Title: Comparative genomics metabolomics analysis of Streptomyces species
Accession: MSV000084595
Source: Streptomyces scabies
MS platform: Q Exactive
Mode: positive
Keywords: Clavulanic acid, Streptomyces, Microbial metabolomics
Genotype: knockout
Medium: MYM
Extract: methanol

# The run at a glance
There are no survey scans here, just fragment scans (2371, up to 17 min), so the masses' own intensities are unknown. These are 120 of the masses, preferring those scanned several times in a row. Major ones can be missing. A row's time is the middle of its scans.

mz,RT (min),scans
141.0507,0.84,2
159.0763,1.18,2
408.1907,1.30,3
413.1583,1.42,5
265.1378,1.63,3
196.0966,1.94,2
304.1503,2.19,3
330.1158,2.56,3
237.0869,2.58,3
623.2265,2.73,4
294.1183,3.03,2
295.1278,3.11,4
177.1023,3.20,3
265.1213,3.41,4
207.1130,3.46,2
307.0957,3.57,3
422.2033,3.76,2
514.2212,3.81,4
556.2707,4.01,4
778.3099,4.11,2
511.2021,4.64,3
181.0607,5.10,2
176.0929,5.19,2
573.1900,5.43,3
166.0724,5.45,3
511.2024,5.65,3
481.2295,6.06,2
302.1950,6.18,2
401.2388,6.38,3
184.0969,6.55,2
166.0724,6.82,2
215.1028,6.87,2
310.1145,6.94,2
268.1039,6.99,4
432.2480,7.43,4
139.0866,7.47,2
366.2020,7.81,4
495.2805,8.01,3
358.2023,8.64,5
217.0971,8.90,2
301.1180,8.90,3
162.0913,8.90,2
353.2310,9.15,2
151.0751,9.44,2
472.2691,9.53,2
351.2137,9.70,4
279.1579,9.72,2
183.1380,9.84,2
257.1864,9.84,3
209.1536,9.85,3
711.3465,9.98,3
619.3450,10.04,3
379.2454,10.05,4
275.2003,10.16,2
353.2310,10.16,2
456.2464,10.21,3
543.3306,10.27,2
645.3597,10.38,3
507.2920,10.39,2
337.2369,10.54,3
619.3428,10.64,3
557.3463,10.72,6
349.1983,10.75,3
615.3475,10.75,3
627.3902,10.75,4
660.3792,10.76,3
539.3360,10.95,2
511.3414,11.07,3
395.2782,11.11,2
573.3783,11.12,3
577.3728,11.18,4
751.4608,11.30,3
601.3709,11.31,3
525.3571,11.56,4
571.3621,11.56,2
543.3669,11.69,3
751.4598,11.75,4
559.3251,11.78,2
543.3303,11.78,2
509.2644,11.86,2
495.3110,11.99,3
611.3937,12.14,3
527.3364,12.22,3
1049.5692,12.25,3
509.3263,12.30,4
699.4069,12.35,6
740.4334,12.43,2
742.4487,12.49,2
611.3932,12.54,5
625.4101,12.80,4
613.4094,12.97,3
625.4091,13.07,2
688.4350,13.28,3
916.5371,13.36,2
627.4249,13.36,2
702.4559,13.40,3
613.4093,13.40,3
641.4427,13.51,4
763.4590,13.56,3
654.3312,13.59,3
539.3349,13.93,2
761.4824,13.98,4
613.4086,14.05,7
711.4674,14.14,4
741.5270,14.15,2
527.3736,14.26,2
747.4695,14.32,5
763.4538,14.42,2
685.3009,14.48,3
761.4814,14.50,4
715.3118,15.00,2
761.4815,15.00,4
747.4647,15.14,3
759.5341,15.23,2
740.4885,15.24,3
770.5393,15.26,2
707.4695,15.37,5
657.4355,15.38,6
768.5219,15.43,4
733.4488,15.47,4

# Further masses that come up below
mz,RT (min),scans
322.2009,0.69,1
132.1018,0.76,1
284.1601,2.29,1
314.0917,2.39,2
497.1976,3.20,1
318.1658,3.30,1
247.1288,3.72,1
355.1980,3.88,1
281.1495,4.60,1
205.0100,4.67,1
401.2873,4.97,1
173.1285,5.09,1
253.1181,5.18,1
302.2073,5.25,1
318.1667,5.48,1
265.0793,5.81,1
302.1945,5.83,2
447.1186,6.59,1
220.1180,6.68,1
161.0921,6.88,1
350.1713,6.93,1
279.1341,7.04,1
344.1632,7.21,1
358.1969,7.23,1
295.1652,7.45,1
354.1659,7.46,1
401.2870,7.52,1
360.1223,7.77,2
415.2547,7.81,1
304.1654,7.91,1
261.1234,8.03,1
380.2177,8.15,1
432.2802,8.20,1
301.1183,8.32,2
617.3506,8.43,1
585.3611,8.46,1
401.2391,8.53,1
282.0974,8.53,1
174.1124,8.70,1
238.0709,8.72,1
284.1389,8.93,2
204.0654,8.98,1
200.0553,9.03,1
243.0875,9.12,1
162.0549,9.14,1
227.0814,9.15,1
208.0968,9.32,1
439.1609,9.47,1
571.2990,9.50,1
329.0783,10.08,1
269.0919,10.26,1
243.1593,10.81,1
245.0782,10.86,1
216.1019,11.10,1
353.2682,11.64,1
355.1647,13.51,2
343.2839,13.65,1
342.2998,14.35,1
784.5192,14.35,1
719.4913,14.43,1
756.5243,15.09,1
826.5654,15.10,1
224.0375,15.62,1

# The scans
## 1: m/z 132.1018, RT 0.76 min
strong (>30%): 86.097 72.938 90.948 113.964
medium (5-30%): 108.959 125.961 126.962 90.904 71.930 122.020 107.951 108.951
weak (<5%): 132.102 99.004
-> [M+H]+ of C6H13NO2; a weak lead is Leucine, CC(C)CC(N)C(=O)O or something close to it. Much of the strong signal is not assigned to this ion.

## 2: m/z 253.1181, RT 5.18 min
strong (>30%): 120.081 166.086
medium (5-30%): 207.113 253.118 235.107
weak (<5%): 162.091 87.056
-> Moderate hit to Ser-phe, NC(CO)C(=O)NC(Cc1ccccc1)C(=O)O; C12H16N2O4 as [M+H]+. The formula is firmer than the structure.
Peak assignments: 87.056 = C3H7N2O+ | 120.081 = C8H10N+ | 162.091 = C10H12NO+ | 166.086 = C9H12NO2+ | 207.113 = C11H15N2O2+ | 235.107 = C12H15N2O3+ | 253.118 = C12H17N2O4+ precursor

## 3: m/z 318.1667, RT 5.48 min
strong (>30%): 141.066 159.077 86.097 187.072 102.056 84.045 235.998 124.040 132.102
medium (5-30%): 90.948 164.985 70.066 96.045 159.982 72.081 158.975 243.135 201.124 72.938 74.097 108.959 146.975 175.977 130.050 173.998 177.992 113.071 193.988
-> [M+H]+ of C13H23N3O6; a weak lead is Gly-Glu-Leu, CC(C)CC(NC(=O)C(CCC(=O)O)NC(=O)CN)C(=O)O or something close to it. Confidence 0.50. Class: Carboxylic acids and derivatives.
Candidates for C13H23N3O6 [M+H]+, with the chance of each: Gly-Glu-Leu, CC(C)CC(NC(=O)C(CCC(=O)O)NC(=O)CN)C(=O)O (0.33) | Gly-Glu-Ile, CCC(C)C(NC(=O)C(CCC(=O)O)NC(=O)CN)C(=O)O (0.09) | not listed (0.58)
Peak assignments: 70.066 = C4H8N+ | 72.081 = C4H10N+ | 74.097 = C4H12N+ | 84.045 = C4H6NO+ | 86.097 = C5H12N+ | 96.045 = C5H6NO+ | 102.056 = C4H8NO2+ | 113.071 = C5H9N2O+ | 124.040 = C6H6NO2+ | 130.050 = C5H8NO3+ | 132.102 = C6H14NO2+ | 141.066 = C6H9N2O2+ | 159.077 = C6H11N2O3+ | 187.072 = C7H11N2O4+ | 201.124 = C9H17N2O3+ | 243.135 = C11H19N2O4+

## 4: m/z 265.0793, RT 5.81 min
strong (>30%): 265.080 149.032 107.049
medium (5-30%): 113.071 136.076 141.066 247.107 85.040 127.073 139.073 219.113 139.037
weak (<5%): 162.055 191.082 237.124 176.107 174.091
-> [M+Na]+ of C10H14N2O5; probably Thymidine, Cc1cn(C2CC(O)C(CO)O2)c(=O)[nH]c1=O or a near isomer. Confidence 0.74.
Candidates for C10H14N2O5 [M+Na]+, with the chance of each: Thymidine, Cc1cn(C2CC(O)C(CO)O2)c(=O)[nH]c1=O (0.36) | Cc1cn(C2OCC(O)C2CO)c(=O)nc1O (0.03) | not listed (0.61)
Peak assignments: 85.040 = C3H5N2O+ | 107.049 = C7H7O+ | 113.071 = C5H9N2O+ | 136.076 = C8H10NO+ | 139.037 = C5H8NaO3+ | 139.073 = C6H12NaO2+ | 141.066 = C6H9N2O2+ | 149.032 = C5H6N2NaO2+ | 162.055 = C9H8NO2+ | 191.082 = C10H11N2O2+ | 265.080 = C10H14N2NaO5+ precursor

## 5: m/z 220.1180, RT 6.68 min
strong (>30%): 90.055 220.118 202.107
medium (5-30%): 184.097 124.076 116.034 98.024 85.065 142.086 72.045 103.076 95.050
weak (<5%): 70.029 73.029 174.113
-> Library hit: pantothenic acid; C9H17NO5; [M+H]+; CC(C)(CO)C(O)C(=O)NCCC(=O)O. Class: Organic oxygen compounds > Organooxygen compounds.
Peak assignments: 70.029 = C3H4NO+ | 72.045 = C3H6NO+ | 73.029 = C3H5O2+ | 85.065 = C5H9O+ | 90.055 = C3H8NO2+ | 95.050 = C6H7O+ | 98.024 = C4H4NO2+ | 103.076 = C5H11O2+ (piece *C(O)C(C)(C)CO) | 116.034 = C4H6NO3+ (piece *C(=O)NCCC(=O)O) | 124.076 = C7H10NO+ | 142.086 = C7H12NO2+ | 174.113 = C8H16NO3+ | 184.097 = C9H14NO3+ | 202.107 = C9H16NO4+ | 220.118 = C9H18NO5+ precursor

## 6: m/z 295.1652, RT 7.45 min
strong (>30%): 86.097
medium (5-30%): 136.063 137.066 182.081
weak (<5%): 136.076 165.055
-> [M+H]+ of C15H22N2O4; a weak lead is H-Leu-Tyr-OH, CC(C)CC(N)C(=O)NC(Cc1ccc(O)cc1)C(=O)O or something close to it. Confidence 0.63. Class: Carboxylic acids and derivatives.
Peak assignments: 86.097 = C5H12N+ | 136.063 = C7H8N2O+• | 136.076 = C8H10NO+ | 182.081 = C9H12NO3+

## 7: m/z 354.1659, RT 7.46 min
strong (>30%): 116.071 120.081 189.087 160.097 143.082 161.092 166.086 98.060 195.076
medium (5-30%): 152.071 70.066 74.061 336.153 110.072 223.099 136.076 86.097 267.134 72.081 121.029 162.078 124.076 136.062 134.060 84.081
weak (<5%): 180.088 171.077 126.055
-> [M+H]+ of C16H23N3O6; probably Ser-Thr-Phe, CC(O)C(NC(=O)C(N)CO)C(=O)NC(Cc1ccccc1)C(=O)O or a near isomer. Confidence 0.71. Class: Polypeptides.
Peak assignments: 70.066 = C4H8N+ | 72.081 = C4H10N+ | 74.061 = C3H8NO+ | 84.081 = C5H10N+ | 86.097 = C5H12N+ | 98.060 = C5H8NO+ | 110.072 = C5H8N3+ | 116.071 = C5H10NO2+ | 120.081 = C8H10N+ | 121.029 = C7H5O2+ | 124.076 = C7H10NO+ | 134.060 = C8H8NO+ | 136.076 = C8H10NO+ | 143.082 = C6H11N2O2+ | 152.071 = C8H10NO2+ | 160.097 = C7H14NO3+ | 161.092 = C6H13N2O3+ | 166.086 = C9H12NO2+ | 171.077 = C7H11N2O3+ | 180.088 = C6H14NO5+ | 189.087 = C7H13N2O4+ | 195.076 = C9H11N2O3+ | 267.134 = C13H19N2O4+

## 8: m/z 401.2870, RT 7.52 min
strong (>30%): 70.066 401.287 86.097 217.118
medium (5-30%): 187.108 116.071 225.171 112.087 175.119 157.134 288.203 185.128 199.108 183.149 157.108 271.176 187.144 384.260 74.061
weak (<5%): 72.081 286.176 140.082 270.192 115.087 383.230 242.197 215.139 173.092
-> [M+H]+ of C18H36N6O4; a weak lead is Arg-Ile-Ile, CCC(C)C(NC(=O)C(NC(=O)C(N)CCCN=C(N)N)C(C)CC)C(=O)O or something close to it. Confidence 0.52. Class: Polypeptides.
Candidates for C18H36N6O4 [M+H]+, with the chance of each: Arg-Ile-Ile, CCC(C)C(NC(=O)C(NC(=O)C(N)CCCN=C(N)N)C(C)CC)C(=O)O (0.11) | Arg-Leu-Ile, CCC(C)C(NC(=O)C(CC(C)C)NC(=O)C(N)CCCN=C(N)N)C(=O)O (0.05) | Arg-Leu-Leu, CC(C)CC(NC(=O)C(CC(C)C)NC(=O)C(N)CCCN=C(N)N)C(=O)O (0.04) | Arg-Ile-Leu, CCC(C)C(NC(=O)C(N)CCCN=C(N)N)C(=O)NC(CC(C)C)C(=O)O (0.04) | not listed (0.76)
Peak assignments: 70.066 = C4H8N+ | 72.081 = C4H10N+ | 74.061 = C3H8NO+ | 86.097 = C5H12N+ | 112.087 = C5H10N3+ | 116.071 = C5H10NO2+ | 157.108 = C6H13N4O+ | 157.134 = C8H17N2O+ | 175.119 = C6H15N4O2+ | 183.149 = C10H19N2O+ | 185.128 = C9H17N2O2+ | 187.108 = C8H15N2O3+ | 187.144 = C9H19N2O2+ | 199.108 = C9H15N2O3+ | 217.118 = C9H17N2O4+ | 225.171 = C11H21N4O+ | 271.176 = C12H23N4O3+ | 288.203 = C12H26N5O3+ | 384.260 = C18H34N5O4+ | 401.287 = C18H37N6O4+ precursor

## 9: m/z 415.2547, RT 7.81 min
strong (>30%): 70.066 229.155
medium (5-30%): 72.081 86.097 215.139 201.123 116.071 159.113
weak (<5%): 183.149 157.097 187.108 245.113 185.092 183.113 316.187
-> [M+H]+ of C19H34N4O6; a weak lead is CCC(C)C(NC(=O)C1CCCN1C(=O)C(NC(=O)C(N)CO)C(C)C)C(=O)O or something close to it. Confidence 0.52.
Candidates for C19H34N4O6 [M+H]+, with the chance of each: CCC(C)C(NC(=O)C1CCCN1C(=O)C(NC(=O)C(N)CO)C(C)C)C(=O)O (0.18) | CCC(C)C(NC(=O)C1CCCN1C(=O)C(CO)NC(=O)C(N)C(C)C)C(=O)O (in silico) (0.04) | not listed (0.78)
Peak assignments: 70.066 = C4H8N+ | 72.081 = C4H10N+ | 86.097 = C5H12N+ | 116.071 = C5H10NO2+ | 157.097 = C7H13N2O2+ | 159.113 = C7H15N2O2+ | 183.149 = C10H19N2O+ | 187.108 = C8H15N2O3+ | 201.123 = C9H17N2O3+ | 215.139 = C10H19N2O3+ | 229.155 = C11H21N2O3+ | 245.113 = C10H17N2O5+

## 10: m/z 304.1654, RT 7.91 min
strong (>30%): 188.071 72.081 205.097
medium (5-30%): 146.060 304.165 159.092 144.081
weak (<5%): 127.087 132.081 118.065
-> Val-trp, C16H21N3O3, [M+H]+, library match (level 2). SMILES CC(C)C(N)C(=O)NC(Cc1c[nH]c2ccccc12)C(=O)O A positional isomer or stereoisomer could give the same spectrum. Belongs to Organic acids and derivatives / Carboxylic acids and derivatives.
Peak assignments: 72.081 = C4H10N+ valine immonium | 127.087 = C6H11N2O+ | 132.081 = C9H10N+ (piece *Cc1c[nH]c2ccccc12) | 144.081 = C10H10N+ | 146.060 = C9H8NO+ | 159.092 = C10H11N2+ tryptophan immonium | 188.071 = C11H10NO2+ (piece *C(Cc1c[nH]c2ccccc12)C(=O)O) | 205.097 = C11H13N2O2+ (piece *NC(Cc1c[nH]c2ccccc12)C(=O)O) | 304.165 = C16H22N3O3+ precursor

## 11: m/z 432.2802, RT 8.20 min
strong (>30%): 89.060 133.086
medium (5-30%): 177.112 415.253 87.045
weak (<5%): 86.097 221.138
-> [M+NH4]+ of C18H38O10, probably Nonaethylene glycol, OCCOCCOCCOCCOCCOCCOCCOCCOCCO. Confidence 0.88. Class: Organooxygen compounds.
Candidates for C18H38O10 [M+NH4]+, with the chance of each: Nonaethylene glycol, OCCOCCOCCOCCOCCOCCOCCOCCOCCO (0.88) | not listed (0.12)
Peak assignments: 87.045 = C4H7O2+ | 89.060 = C4H9O2+ (piece *CCOCCO) | 133.086 = C6H13O3+ (piece *CCOCCOCCO) | 177.112 = C8H17O4+ (piece *CCOCCOCCOCCO) | 415.253 = C18H39O10+

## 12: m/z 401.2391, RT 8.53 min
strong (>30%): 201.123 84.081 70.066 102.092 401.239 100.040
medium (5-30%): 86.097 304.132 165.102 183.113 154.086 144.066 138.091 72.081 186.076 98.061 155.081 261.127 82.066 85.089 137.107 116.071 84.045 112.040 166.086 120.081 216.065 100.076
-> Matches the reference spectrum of Bisucaberin. Formula C18H32N4O6, ion [M+H]+, structure O=C1CCC(=O)N(O)CCCCCNC(=O)CCC(=O)N(O)CCCCCN1. Class: Macrolactams.
Peak assignments: 70.066 = C4H8N+ | 72.081 = C4H10N+ | 84.045 = C4H6NO+ | 84.081 = C5H10N+ | 86.097 = C5H12N+ | 98.061 = C5H8NO+ | 100.040 = C4H6NO2+ | 102.092 = C5H12NO+ | 112.040 = C5H6NO2+ | 120.081 = C8H10N+ | 137.107 = C8H13N2+ | 138.091 = C8H12NO+ | 154.086 = C8H12NO2+ | 155.081 = C7H11N2O2+ | 165.102 = C9H13N2O+ | 166.086 = C9H12NO2+ | 183.113 = C9H15N2O2+ | 201.123 = C9H17N2O3+ | 401.239 = C18H33N4O6+ precursor

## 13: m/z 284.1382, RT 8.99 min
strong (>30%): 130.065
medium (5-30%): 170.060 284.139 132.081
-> Putatively cyclo(L-Trp-L-Pro) (C16H17N3O2, [M+H]+): O=C1NC(Cc2c[nH]c3ccccc23)C(=O)N2CCCC12. Belongs to Organic acids and derivatives > Carboxylic acids and derivatives.
Peak assignments: 130.065 = C9H8N+ indolylmethyl (quinolinium) | 132.081 = C9H10N+ (piece *Cc1c[nH]c2ccccc12) | 170.060 = C11H8NO+ | 284.139 = C16H18N3O2+ precursor

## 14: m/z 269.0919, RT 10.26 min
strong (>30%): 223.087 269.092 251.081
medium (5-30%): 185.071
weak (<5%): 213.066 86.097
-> Tentatively 4-oxo-4-(9H-pyrido[3,4-b]indol-1-yl)butanoic acid, O=C(O)CCC(=O)c1nccc2c1[nH]c1ccccc12 (C15H12N2O3, [M+H]+). Confidence 0.53.
Candidates for C15H12N2O3 [M+H]+, with the chance of each: 4-oxo-4-(9H-pyrido[3,4-b]indol-1-yl)butanoic acid, O=C(O)CCC(=O)c1nccc2c1[nH]c1ccccc12 (0.53) | not listed (0.47)
Peak assignments: 185.071 = C11H9N2O+ | 223.087 = C14H11N2O+ | 251.081 = C15H11N2O2+ | 269.092 = C15H13N2O3+ precursor

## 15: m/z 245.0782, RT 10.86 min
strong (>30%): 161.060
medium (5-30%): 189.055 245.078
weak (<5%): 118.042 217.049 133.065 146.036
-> [M+Na]+ of C12H14O4; a weak lead is Diethyl phthalate, CCOC(=O)c1ccccc1C(=O)OCC or something close to it. Another ion of the same compound would help confirm this. Confidence 0.54.
Peak assignments: 161.060 = C10H9O2+ | 189.055 = C11H9O3+ | 245.078 = C12H14NaO4+ precursor

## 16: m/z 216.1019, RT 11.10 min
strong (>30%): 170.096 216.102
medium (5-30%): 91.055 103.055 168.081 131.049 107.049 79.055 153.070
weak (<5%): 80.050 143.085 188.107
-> C13H13NO2, seen as [M+H]+. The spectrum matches 3-phenyl-2-pyrrolylpropanoic acid, O=C(O)C(Cc1ccccc1)n1cccc1 (MSI level 2). No standard was run, so an isomer is possible.
Peak assignments: 79.055 = C6H7+ (piece *c1ccccc1) | 80.050 = C5H6N+ | 91.055 = C7H7+ benzyl/tropylium | 103.055 = C8H7+ | 107.049 = C7H7O+ | 131.049 = C9H7O+ | 143.085 = C11H11+ | 153.070 = C12H9+ | 168.081 = C12H10N+ | 170.096 = C12H12N+ | 188.107 = C12H14NO+ | 216.102 = C13H14NO2+ precursor

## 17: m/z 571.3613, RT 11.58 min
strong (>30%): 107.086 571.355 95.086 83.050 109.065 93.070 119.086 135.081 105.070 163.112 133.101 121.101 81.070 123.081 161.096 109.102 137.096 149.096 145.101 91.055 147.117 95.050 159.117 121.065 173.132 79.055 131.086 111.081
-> [M+H]+ of C34H50O7. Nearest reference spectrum carbenoxolone, CC1(C(=O)O)CCC2(C)CCC3(C)C(=CC(=O)C4C5(C)CCC(OC(=O)CCC(=O)O)C(C)(C)C5CCC43C)C2C1; the fit is partial, so an isomer is as likely. (Lipids and lipid-like molecules / Prenol lipids).
Peak assignments: 79.055 = C6H7+ | 81.070 = C6H9+ | 83.050 = C5H7O+ | 91.055 = C7H7+ | 93.070 = C7H9+ | 95.050 = C6H7O+ | 95.086 = C7H11+ | 105.070 = C8H9+ | 107.086 = C8H11+ | 109.065 = C7H9O+ | 109.102 = C8H13+ | 119.086 = C9H11+ | 121.065 = C8H9O+ | 121.101 = C9H13+ | 123.081 = C8H11O+ | 131.086 = C10H11+ | 133.101 = C10H13+ | 135.081 = C9H11O+ | 145.101 = C11H13+ | 147.117 = C11H15+ | 149.096 = C10H13O+ | 159.117 = C12H15+ | 161.096 = C11H13O+ | 163.112 = C11H15O+ | 173.132 = C13H17+

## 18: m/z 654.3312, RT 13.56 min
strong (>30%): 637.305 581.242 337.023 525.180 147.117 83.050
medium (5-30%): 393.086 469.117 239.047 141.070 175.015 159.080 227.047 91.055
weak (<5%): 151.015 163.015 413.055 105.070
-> Tentatively CC(C)(C)c1ccc(OP2(=O)OCC3(CO2)COP(=O)(Oc2ccc(C(C)(C)C)cc2C(C)(C)C)OC3)c(C(C)(C)C)c1 (C33H50O8P2, [M+NH4]+). Confidence 0.65. Class: Organic phosphoric acids and derivatives.
Candidates for C33H50O8P2 [M+NH4]+, with the chance of each: CC(C)(C)c1ccc(OP2(=O)OCC3(CO2)COP(=O)(Oc2ccc(C(C)(C)C)cc2C(C)(C)C)OC3)c(C(C)(C)C)c1 (0.65) | not listed (0.35)
Peak assignments: 83.050 = C5H7O+ | 91.055 = C7H7+ | 141.070 = C11H9+ | 147.117 = C11H15+ | 151.015 = C4H8O4P+ | 159.080 = C11H11O+ | 175.015 = C6H8O4P+ | 227.047 = C10H12O4P+ | 239.047 = C11H12O4P+ | 337.023 = C11H15O8P2+ | 393.086 = C15H23O8P2+ | 469.117 = C21H27O8P2+ | 525.180 = C25H35O8P2+ | 581.242 = C29H43O8P2+ | 637.305 = C33H51O8P2+

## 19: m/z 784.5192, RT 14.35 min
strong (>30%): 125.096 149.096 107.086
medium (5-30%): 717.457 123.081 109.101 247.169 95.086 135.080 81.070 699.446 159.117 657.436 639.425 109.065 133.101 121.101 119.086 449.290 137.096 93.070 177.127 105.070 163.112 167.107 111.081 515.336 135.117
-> [M+NH4]+ of C42H70O12; a weak lead is COC1CC(CC2CCC(C)C(C(C)C(=O)O)O2)OC2(OC(C)(C3CCC(C)(C4OC(C5OC(O)(COC(C)=O)C(C)CC5C)CC4C)O3)CC2C)C1C or something close to it. Confidence 0.52.
Candidates for C42H70O12 [M+NH4]+, with the chance of each: COC1CC(CC2CCC(C)C(C(C)C(=O)O)O2)OC2(OC(C)(C3CCC(C)(C4OC(C5OC(O)(COC(C)=O)C(C)CC5C)CC4C)O3)CC2C)C1C (0.39) | not listed (0.61)
Peak assignments: 81.070 = C6H9+ | 93.070 = C7H9+ | 95.086 = C7H11+ | 105.070 = C8H9+ | 107.086 = C8H11+ | 109.065 = C7H9O+ | 109.101 = C8H13+ | 111.081 = C7H11O+ | 119.086 = C9H11+ | 121.101 = C9H13+ | 123.081 = C8H11O+ | 125.096 = C8H13O+ | 133.101 = C10H13+ | 135.080 = C9H11O+ | 135.117 = C10H15+ | 137.096 = C9H13O+ | 149.096 = C10H13O+ | 159.117 = C12H15+ | 163.112 = C11H15O+ | 167.107 = C10H15O2+ | 177.127 = C12H17O+ | 247.169 = C16H23O2+ | 449.290 = C26H41O6+ | 639.425 = C39H59O7+ | 657.436 = C39H61O8+ | 699.446 = C41H63O9+ | 717.457 = C41H65O10+

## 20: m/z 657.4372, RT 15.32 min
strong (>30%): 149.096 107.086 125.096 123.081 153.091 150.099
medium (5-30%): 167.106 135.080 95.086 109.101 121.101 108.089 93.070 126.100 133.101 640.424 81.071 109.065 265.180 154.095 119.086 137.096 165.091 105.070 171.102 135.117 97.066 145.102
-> [M+H]+ of C39H60O8; a weak lead is C=CC=CCCC1OC2CCC3(C)OC4C(O)CC5(C)OC(CCC=C(C)C(C)=CC=O)C(C)CC5OC4CC3OC2CCC1(C)O or something close to it. Confidence 0.51.
Candidates for C39H60O8 [M+H]+, with the chance of each: C=CC=CCCC1OC2CCC3(C)OC4C(O)CC5(C)OC(CCC=C(C)C(C)=CC=O)C(C)CC5OC4CC3OC2CCC1(C)O (0.15) | C=CC=CCCC1CC(C)(O)CC2OC3CC4OC5CC(C)C(CCC=C(C)C(C)=CC=O)OC5(C)CC(O)C4OC3(C)CCC2O1 (0.10) | not listed (0.75)
Peak assignments: 81.071 = C6H9+ | 93.070 = C7H9+ | 95.086 = C7H11+ | 97.066 = C6H9O+ | 105.070 = C8H9+ | 107.086 = C8H11+ | 109.065 = C7H9O+ | 109.101 = C8H13+ | 119.086 = C9H11+ | 121.101 = C9H13+ | 123.081 = C8H11O+ | 125.096 = C8H13O+ | 133.101 = C10H13+ | 135.080 = C9H11O+ | 135.117 = C10H15+ | 137.096 = C9H13O+ | 145.102 = C11H13+ | 149.096 = C10H13O+ | 153.091 = C9H13O2+ | 165.091 = C10H13O2+ | 167.106 = C10H15O2+ | 171.102 = C9H15O3+ | 265.180 = C16H25O3+

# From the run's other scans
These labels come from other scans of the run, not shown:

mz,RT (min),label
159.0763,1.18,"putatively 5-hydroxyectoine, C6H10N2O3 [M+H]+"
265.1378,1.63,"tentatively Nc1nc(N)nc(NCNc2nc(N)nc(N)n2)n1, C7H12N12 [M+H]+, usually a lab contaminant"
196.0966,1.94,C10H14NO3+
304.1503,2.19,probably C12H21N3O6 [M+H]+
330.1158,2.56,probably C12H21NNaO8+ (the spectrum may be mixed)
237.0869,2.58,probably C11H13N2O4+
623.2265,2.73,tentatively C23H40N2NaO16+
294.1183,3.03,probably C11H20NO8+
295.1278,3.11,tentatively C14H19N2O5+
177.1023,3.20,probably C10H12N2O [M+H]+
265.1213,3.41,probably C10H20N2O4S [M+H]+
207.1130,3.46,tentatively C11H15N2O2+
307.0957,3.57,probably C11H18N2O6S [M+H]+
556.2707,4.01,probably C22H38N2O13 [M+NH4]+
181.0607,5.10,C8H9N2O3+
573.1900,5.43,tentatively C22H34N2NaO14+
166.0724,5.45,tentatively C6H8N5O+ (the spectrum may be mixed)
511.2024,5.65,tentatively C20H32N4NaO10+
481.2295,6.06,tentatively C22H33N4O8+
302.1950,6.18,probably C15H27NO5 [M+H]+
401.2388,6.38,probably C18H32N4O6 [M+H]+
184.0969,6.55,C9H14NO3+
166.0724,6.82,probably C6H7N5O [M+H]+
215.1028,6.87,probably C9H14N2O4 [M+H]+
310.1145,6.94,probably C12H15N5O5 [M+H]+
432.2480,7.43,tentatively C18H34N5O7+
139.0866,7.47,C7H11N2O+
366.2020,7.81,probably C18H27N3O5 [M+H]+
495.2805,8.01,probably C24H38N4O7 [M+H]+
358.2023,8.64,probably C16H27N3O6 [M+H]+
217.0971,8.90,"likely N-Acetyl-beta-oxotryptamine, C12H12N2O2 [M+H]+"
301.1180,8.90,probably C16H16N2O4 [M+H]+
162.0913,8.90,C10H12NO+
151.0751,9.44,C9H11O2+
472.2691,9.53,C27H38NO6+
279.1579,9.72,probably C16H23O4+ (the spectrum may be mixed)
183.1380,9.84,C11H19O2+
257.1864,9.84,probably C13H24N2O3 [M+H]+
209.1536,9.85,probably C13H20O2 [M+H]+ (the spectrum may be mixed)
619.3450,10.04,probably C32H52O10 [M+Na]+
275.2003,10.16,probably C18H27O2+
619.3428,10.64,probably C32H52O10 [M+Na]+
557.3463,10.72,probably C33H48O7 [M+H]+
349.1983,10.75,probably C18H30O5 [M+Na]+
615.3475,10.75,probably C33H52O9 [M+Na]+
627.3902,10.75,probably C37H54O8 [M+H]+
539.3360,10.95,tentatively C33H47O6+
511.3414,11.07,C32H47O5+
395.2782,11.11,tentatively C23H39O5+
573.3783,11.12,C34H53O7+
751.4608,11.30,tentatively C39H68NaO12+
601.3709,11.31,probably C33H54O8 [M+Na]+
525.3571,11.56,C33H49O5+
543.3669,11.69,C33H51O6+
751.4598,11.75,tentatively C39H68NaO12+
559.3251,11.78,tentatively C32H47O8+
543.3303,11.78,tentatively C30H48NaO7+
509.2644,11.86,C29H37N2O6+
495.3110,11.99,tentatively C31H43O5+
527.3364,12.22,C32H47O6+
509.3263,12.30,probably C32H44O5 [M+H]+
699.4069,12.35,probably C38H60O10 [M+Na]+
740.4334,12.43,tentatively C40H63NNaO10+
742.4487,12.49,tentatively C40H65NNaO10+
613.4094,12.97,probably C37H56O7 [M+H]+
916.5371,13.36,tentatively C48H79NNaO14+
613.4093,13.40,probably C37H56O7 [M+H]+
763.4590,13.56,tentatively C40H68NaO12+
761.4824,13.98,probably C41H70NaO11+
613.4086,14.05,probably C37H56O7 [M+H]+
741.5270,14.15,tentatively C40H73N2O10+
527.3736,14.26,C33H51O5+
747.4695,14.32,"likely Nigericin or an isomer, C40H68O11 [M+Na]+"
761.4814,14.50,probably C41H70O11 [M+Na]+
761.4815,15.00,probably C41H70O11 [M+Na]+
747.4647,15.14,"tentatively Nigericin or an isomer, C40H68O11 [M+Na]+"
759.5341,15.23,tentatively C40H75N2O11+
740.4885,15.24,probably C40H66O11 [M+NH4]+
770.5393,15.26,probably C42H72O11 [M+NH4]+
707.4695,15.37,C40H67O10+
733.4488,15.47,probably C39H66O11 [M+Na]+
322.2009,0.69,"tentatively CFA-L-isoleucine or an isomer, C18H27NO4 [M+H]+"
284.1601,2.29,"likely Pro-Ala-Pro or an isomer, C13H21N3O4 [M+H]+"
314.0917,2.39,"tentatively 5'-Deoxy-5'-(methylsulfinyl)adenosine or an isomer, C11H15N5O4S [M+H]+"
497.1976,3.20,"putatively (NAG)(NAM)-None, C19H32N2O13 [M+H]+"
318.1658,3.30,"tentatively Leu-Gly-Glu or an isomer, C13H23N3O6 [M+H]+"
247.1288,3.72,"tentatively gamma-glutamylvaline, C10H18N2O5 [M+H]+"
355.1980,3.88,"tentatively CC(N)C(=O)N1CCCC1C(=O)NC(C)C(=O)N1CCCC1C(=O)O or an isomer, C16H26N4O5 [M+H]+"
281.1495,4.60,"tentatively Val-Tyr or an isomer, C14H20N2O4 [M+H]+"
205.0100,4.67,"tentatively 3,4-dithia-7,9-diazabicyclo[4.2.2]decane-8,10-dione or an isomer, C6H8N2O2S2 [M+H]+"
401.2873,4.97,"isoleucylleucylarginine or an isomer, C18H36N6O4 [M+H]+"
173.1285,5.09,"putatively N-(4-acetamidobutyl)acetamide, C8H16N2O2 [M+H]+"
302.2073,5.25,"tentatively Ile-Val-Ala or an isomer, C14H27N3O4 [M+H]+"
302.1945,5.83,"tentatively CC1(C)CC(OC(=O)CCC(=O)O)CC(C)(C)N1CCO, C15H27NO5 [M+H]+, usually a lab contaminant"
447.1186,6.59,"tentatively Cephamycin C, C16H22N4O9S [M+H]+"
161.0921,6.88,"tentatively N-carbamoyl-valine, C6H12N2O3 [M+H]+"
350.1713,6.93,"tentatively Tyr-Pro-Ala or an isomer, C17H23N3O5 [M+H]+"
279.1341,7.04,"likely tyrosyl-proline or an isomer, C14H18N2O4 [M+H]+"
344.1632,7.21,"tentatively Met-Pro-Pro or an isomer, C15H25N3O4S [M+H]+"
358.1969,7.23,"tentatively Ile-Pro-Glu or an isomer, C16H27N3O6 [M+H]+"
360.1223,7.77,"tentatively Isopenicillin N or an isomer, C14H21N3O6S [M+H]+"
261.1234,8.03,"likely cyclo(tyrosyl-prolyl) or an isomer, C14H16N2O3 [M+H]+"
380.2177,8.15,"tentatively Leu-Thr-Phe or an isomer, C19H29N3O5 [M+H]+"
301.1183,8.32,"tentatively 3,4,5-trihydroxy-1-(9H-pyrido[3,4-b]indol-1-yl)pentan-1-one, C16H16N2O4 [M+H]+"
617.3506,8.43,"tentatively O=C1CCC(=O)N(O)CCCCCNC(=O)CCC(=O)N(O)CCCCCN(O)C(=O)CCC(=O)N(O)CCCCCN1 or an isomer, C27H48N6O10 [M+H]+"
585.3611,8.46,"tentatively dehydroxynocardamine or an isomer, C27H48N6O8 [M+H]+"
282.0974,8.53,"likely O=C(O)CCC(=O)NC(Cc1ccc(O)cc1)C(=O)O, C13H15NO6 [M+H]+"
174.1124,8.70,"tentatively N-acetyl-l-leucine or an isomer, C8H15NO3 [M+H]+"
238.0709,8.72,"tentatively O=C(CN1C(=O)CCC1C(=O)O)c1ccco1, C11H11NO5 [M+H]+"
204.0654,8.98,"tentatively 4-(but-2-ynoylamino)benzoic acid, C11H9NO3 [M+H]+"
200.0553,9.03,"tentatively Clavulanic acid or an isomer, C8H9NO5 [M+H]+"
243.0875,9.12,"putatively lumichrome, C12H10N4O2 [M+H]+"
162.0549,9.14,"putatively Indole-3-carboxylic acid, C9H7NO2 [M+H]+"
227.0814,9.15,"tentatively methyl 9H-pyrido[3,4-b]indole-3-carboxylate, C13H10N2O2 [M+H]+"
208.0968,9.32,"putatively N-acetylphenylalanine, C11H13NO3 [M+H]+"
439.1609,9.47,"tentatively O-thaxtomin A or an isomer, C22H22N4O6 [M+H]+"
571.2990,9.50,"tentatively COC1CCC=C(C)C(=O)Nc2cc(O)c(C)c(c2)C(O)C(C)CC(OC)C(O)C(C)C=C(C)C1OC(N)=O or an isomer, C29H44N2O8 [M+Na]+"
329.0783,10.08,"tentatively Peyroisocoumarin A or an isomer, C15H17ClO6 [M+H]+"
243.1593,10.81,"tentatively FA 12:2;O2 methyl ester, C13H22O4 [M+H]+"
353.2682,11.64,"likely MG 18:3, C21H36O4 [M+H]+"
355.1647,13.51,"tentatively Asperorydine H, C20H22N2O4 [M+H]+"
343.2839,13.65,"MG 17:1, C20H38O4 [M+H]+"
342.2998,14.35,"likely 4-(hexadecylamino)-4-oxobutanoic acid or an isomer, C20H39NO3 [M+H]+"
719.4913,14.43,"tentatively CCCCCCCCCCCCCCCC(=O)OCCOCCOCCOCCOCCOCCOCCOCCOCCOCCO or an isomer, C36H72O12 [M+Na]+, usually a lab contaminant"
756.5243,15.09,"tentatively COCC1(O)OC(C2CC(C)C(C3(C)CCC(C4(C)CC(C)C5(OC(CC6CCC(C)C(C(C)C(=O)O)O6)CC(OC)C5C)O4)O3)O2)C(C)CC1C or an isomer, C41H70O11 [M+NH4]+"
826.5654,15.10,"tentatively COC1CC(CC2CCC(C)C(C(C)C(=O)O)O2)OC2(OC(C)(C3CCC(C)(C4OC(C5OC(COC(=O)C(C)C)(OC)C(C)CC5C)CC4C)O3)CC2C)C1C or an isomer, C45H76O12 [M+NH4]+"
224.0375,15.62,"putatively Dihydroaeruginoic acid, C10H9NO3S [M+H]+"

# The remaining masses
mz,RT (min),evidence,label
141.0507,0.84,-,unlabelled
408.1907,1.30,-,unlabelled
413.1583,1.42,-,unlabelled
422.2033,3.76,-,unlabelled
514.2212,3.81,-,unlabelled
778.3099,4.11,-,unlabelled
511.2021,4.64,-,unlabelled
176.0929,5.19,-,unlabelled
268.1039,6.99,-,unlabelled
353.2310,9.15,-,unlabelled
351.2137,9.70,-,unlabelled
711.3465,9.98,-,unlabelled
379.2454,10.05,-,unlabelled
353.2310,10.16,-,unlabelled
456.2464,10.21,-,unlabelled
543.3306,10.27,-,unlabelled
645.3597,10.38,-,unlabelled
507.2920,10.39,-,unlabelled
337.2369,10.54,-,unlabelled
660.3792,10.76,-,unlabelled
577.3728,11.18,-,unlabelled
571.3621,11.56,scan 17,"tentatively carbenoxolone or an isomer, C34H50O7 [M+H]+"
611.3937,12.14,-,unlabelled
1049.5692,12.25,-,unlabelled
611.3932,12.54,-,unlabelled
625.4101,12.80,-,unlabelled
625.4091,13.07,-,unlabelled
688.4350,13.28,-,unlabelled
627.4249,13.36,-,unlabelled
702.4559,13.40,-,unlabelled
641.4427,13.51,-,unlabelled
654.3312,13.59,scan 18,"tentatively CC(C)(C)c1ccc(OP2(=O)OCC3(CO2)COP(=O)(Oc2ccc(C(C)(C)C)cc2C(C)(C)C)OC3)c(C(C)(C)C)c1, C33H50O8P2 [M+NH4]+, usually a lab contaminant"
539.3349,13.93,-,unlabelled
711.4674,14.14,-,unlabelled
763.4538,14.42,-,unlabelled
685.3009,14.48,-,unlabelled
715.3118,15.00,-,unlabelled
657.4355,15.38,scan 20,"tentatively C=CC=CCCC1OC2CCC3(C)OC4C(O)CC5(C)OC(CCC=C(C)C(C)=CC=O)C(C)CC5OC4CC3OC2CCC1(C)O or an isomer, C39H60O8 [M+H]+"
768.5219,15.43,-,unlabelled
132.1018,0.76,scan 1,"tentatively Leucine or an isomer, C6H13NO2 [M+H]+ (the spectrum may be mixed)"
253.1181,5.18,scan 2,"tentatively Ser-phe or an isomer, C12H16N2O4 [M+H]+"
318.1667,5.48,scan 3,"tentatively Gly-Glu-Leu or an isomer, C13H23N3O6 [M+H]+"
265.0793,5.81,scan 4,"likely Thymidine or an isomer, C10H14N2O5 [M+Na]+"
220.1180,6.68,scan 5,"putatively pantothenic acid, C9H17NO5 [M+H]+"
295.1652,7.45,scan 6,"tentatively H-Leu-Tyr-OH or an isomer, C15H22N2O4 [M+H]+"
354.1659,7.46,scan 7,"likely Ser-Thr-Phe or an isomer, C16H23N3O6 [M+H]+"
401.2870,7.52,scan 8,"tentatively Arg-Ile-Ile or an isomer, C18H36N6O4 [M+H]+"
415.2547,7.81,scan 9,"tentatively CCC(C)C(NC(=O)C1CCCN1C(=O)C(NC(=O)C(N)CO)C(C)C)C(=O)O or an isomer, C19H34N4O6 [M+H]+"
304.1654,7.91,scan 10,"putatively Val-trp, C16H21N3O3 [M+H]+"
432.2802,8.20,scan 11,"likely Nonaethylene glycol, C18H38O10 [M+NH4]+, usually a lab contaminant"
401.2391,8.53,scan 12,"putatively Bisucaberin, C18H32N4O6 [M+H]+"
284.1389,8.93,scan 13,"putatively cyclo(L-Trp-L-Pro), C16H17N3O2 [M+H]+"
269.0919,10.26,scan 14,"tentatively 4-oxo-4-(9H-pyrido[3,4-b]indol-1-yl)butanoic acid, C15H12N2O3 [M+H]+"
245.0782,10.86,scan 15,"tentatively Diethyl phthalate or an isomer, C12H14O4 [M+Na]+, usually a lab contaminant"
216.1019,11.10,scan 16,"putatively 3-phenyl-2-pyrrolylpropanoic acid, C13H13NO2 [M+H]+"
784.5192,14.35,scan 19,"tentatively COC1CC(CC2CCC(C)C(C(C)C(=O)O)O2)OC2(OC(C)(C3CCC(C)(C4OC(C5OC(O)(COC(C)=O)C(C)CC5C)CC4C)O3)CC2C)C1C or an isomer, C42H70O12 [M+NH4]+"

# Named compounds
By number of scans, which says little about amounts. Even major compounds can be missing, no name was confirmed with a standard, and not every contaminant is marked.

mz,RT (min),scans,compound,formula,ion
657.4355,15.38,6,tentatively C=CC=CCCC1OC2CCC3(C)OC4C(O)CC5(C)OC(CCC=C(C)C(C)=CC=O)C(C)CC5OC4CC3OC2CCC1(C)O or an isomer,C39H60O8,[M+H]+
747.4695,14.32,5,likely Nigericin or an isomer,C40H68O11,[M+Na]+
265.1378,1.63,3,"tentatively Nc1nc(N)nc(NCNc2nc(N)nc(N)n2)n1, usually a lab contaminant",C7H12N12,[M+H]+
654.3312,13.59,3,"tentatively CC(C)(C)c1ccc(OP2(=O)OCC3(CO2)COP(=O)(Oc2ccc(C(C)(C)C)cc2C(C)(C)C)OC3)c(C(C)(C)C)c1, usually a lab contaminant",C33H50O8P2,[M+NH4]+
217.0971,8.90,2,likely N-Acetyl-beta-oxotryptamine,C12H12N2O2,[M+H]+
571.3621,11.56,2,tentatively carbenoxolone or an isomer,C34H50O7,[M+H]+
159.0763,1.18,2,putatively 5-hydroxyectoine,C6H10N2O3,[M+H]+
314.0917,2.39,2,tentatively 5'-Deoxy-5'-(methylsulfinyl)adenosine or an isomer,C11H15N5O4S,[M+H]+
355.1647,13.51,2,tentatively Asperorydine H,C20H22N2O4,[M+H]+
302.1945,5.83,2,"tentatively CC1(C)CC(OC(=O)CCC(=O)O)CC(C)(C)N1CCO, usually a lab contaminant",C15H27NO5,[M+H]+
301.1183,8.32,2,"tentatively 3,4,5-trihydroxy-1-(9H-pyrido[3,4-b]indol-1-yl)pentan-1-one",C16H16N2O4,[M+H]+
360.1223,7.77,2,tentatively Isopenicillin N or an isomer,C14H21N3O6S,[M+H]+
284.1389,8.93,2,putatively cyclo(L-Trp-L-Pro),C16H17N3O2,[M+H]+
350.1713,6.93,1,tentatively Tyr-Pro-Ala or an isomer,C17H23N3O5,[M+H]+
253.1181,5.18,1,tentatively Ser-phe or an isomer,C12H16N2O4,[M+H]+
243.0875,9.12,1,putatively lumichrome,C12H10N4O2,[M+H]+
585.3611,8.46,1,tentatively dehydroxynocardamine or an isomer,C27H48N6O8,[M+H]+
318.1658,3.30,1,tentatively Leu-Gly-Glu or an isomer,C13H23N3O6,[M+H]+
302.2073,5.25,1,tentatively Ile-Val-Ala or an isomer,C14H27N3O4,[M+H]+
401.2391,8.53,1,putatively Bisucaberin,C18H32N4O6,[M+H]+
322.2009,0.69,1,tentatively CFA-L-isoleucine or an isomer,C18H27NO4,[M+H]+
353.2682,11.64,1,likely MG 18:3,C21H36O4,[M+H]+
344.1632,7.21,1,tentatively Met-Pro-Pro or an isomer,C15H25N3O4S,[M+H]+
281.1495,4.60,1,tentatively Val-Tyr or an isomer,C14H20N2O4,[M+H]+
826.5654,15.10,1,tentatively COC1CC(CC2CCC(C)C(C(C)C(=O)O)O2)OC2(OC(C)(C3CCC(C)(C4OC(C5OC(COC(=O)C(C)C)(OC)C(C)CC5C)CC4C)O3)CC2C)C1C or an isomer,C45H76O12,[M+NH4]+
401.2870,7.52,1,tentatively Arg-Ile-Ile or an isomer,C18H36N6O4,[M+H]+
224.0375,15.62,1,putatively Dihydroaeruginoic acid,C10H9NO3S,[M+H]+
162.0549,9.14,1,putatively Indole-3-carboxylic acid,C9H7NO2,[M+H]+
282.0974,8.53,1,likely O=C(O)CCC(=O)NC(Cc1ccc(O)cc1)C(=O)O,C13H15NO6,[M+H]+
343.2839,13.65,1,MG 17:1,C20H38O4,[M+H]+
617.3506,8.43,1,tentatively O=C1CCC(=O)N(O)CCCCCNC(=O)CCC(=O)N(O)CCCCCN(O)C(=O)CCC(=O)N(O)CCCCCN1 or an isomer,C27H48N6O10,[M+H]+
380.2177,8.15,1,tentatively Leu-Thr-Phe or an isomer,C19H29N3O5,[M+H]+
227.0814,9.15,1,"tentatively methyl 9H-pyrido[3,4-b]indole-3-carboxylate",C13H10N2O2,[M+H]+
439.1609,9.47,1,tentatively O-thaxtomin A or an isomer,C22H22N4O6,[M+H]+
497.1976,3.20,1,putatively (NAG)(NAM)-None,C19H32N2O13,[M+H]+
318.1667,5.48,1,tentatively Gly-Glu-Leu or an isomer,C13H23N3O6,[M+H]+
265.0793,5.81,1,likely Thymidine or an isomer,C10H14N2O5,[M+Na]+
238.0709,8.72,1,tentatively O=C(CN1C(=O)CCC1C(=O)O)c1ccco1,C11H11NO5,[M+H]+
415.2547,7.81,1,tentatively CCC(C)C(NC(=O)C1CCCN1C(=O)C(NC(=O)C(N)CO)C(C)C)C(=O)O or an isomer,C19H34N4O6,[M+H]+
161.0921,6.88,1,tentatively N-carbamoyl-valine,C6H12N2O3,[M+H]+
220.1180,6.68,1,putatively pantothenic acid,C9H17NO5,[M+H]+
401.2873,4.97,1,isoleucylleucylarginine or an isomer,C18H36N6O4,[M+H]+
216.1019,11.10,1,putatively 3-phenyl-2-pyrrolylpropanoic acid,C13H13NO2,[M+H]+
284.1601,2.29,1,likely Pro-Ala-Pro or an isomer,C13H21N3O4,[M+H]+
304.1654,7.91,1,putatively Val-trp,C16H21N3O3,[M+H]+
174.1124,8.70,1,tentatively N-acetyl-l-leucine or an isomer,C8H15NO3,[M+H]+
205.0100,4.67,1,"tentatively 3,4-dithia-7,9-diazabicyclo[4.2.2]decane-8,10-dione or an isomer",C6H8N2O2S2,[M+H]+
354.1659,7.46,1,likely Ser-Thr-Phe or an isomer,C16H23N3O6,[M+H]+
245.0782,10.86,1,"tentatively Diethyl phthalate or an isomer, usually a lab contaminant",C12H14O4,[M+Na]+
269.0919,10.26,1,"tentatively 4-oxo-4-(9H-pyrido[3,4-b]indol-1-yl)butanoic acid",C15H12N2O3,[M+H]+
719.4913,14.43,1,"tentatively CCCCCCCCCCCCCCCC(=O)OCCOCCOCCOCCOCCOCCOCCOCCOCCOCCO or an isomer, usually a lab contaminant",C36H72O12,[M+Na]+
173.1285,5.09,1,putatively N-(4-acetamidobutyl)acetamide,C8H16N2O2,[M+H]+
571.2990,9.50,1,tentatively COC1CCC=C(C)C(=O)Nc2cc(O)c(C)c(c2)C(O)C(C)CC(OC)C(O)C(C)C=C(C)C1OC(N)=O or an isomer,C29H44N2O8,[M+Na]+
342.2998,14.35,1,likely 4-(hexadecylamino)-4-oxobutanoic acid or an isomer,C20H39NO3,[M+H]+
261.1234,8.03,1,likely cyclo(tyrosyl-prolyl) or an isomer,C14H16N2O3,[M+H]+
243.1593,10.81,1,tentatively FA 12:2;O2 methyl ester,C13H22O4,[M+H]+
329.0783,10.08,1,tentatively Peyroisocoumarin A or an isomer,C15H17ClO6,[M+H]+
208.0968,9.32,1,putatively N-acetylphenylalanine,C11H13NO3,[M+H]+
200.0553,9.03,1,tentatively Clavulanic acid or an isomer,C8H9NO5,[M+H]+
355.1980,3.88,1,tentatively CC(N)C(=O)N1CCCC1C(=O)NC(C)C(=O)N1CCCC1C(=O)O or an isomer,C16H26N4O5,[M+H]+
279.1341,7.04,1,likely tyrosyl-proline or an isomer,C14H18N2O4,[M+H]+
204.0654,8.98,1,tentatively 4-(but-2-ynoylamino)benzoic acid,C11H9NO3,[M+H]+
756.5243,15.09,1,tentatively COCC1(O)OC(C2CC(C)C(C3(C)CCC(C4(C)CC(C)C5(OC(CC6CCC(C)C(C(C)C(=O)O)O6)CC(OC)C5C)O4)O3)O2)C(C)CC1C or an isomer,C41H70O11,[M+NH4]+
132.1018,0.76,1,tentatively Leucine or an isomer (the spectrum may be mixed),C6H13NO2,[M+H]+
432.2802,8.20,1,"likely Nonaethylene glycol, usually a lab contaminant",C18H38O10,[M+NH4]+
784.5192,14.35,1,tentatively COC1CC(CC2CCC(C)C(C(C)C(=O)O)O2)OC2(OC(C)(C3CCC(C)(C4OC(C5OC(O)(COC(C)=O)C(C)CC5C)CC4C)O3)CC2C)C1C or an isomer,C42H70O12,[M+NH4]+
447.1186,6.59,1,tentatively Cephamycin C,C16H22N4O9S,[M+H]+
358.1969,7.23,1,tentatively Ile-Pro-Glu or an isomer,C16H27N3O6,[M+H]+
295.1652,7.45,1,tentatively H-Leu-Tyr-OH or an isomer,C15H22N2O4,[M+H]+
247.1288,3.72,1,tentatively gamma-glutamylvaline,C10H18N2O5,[M+H]+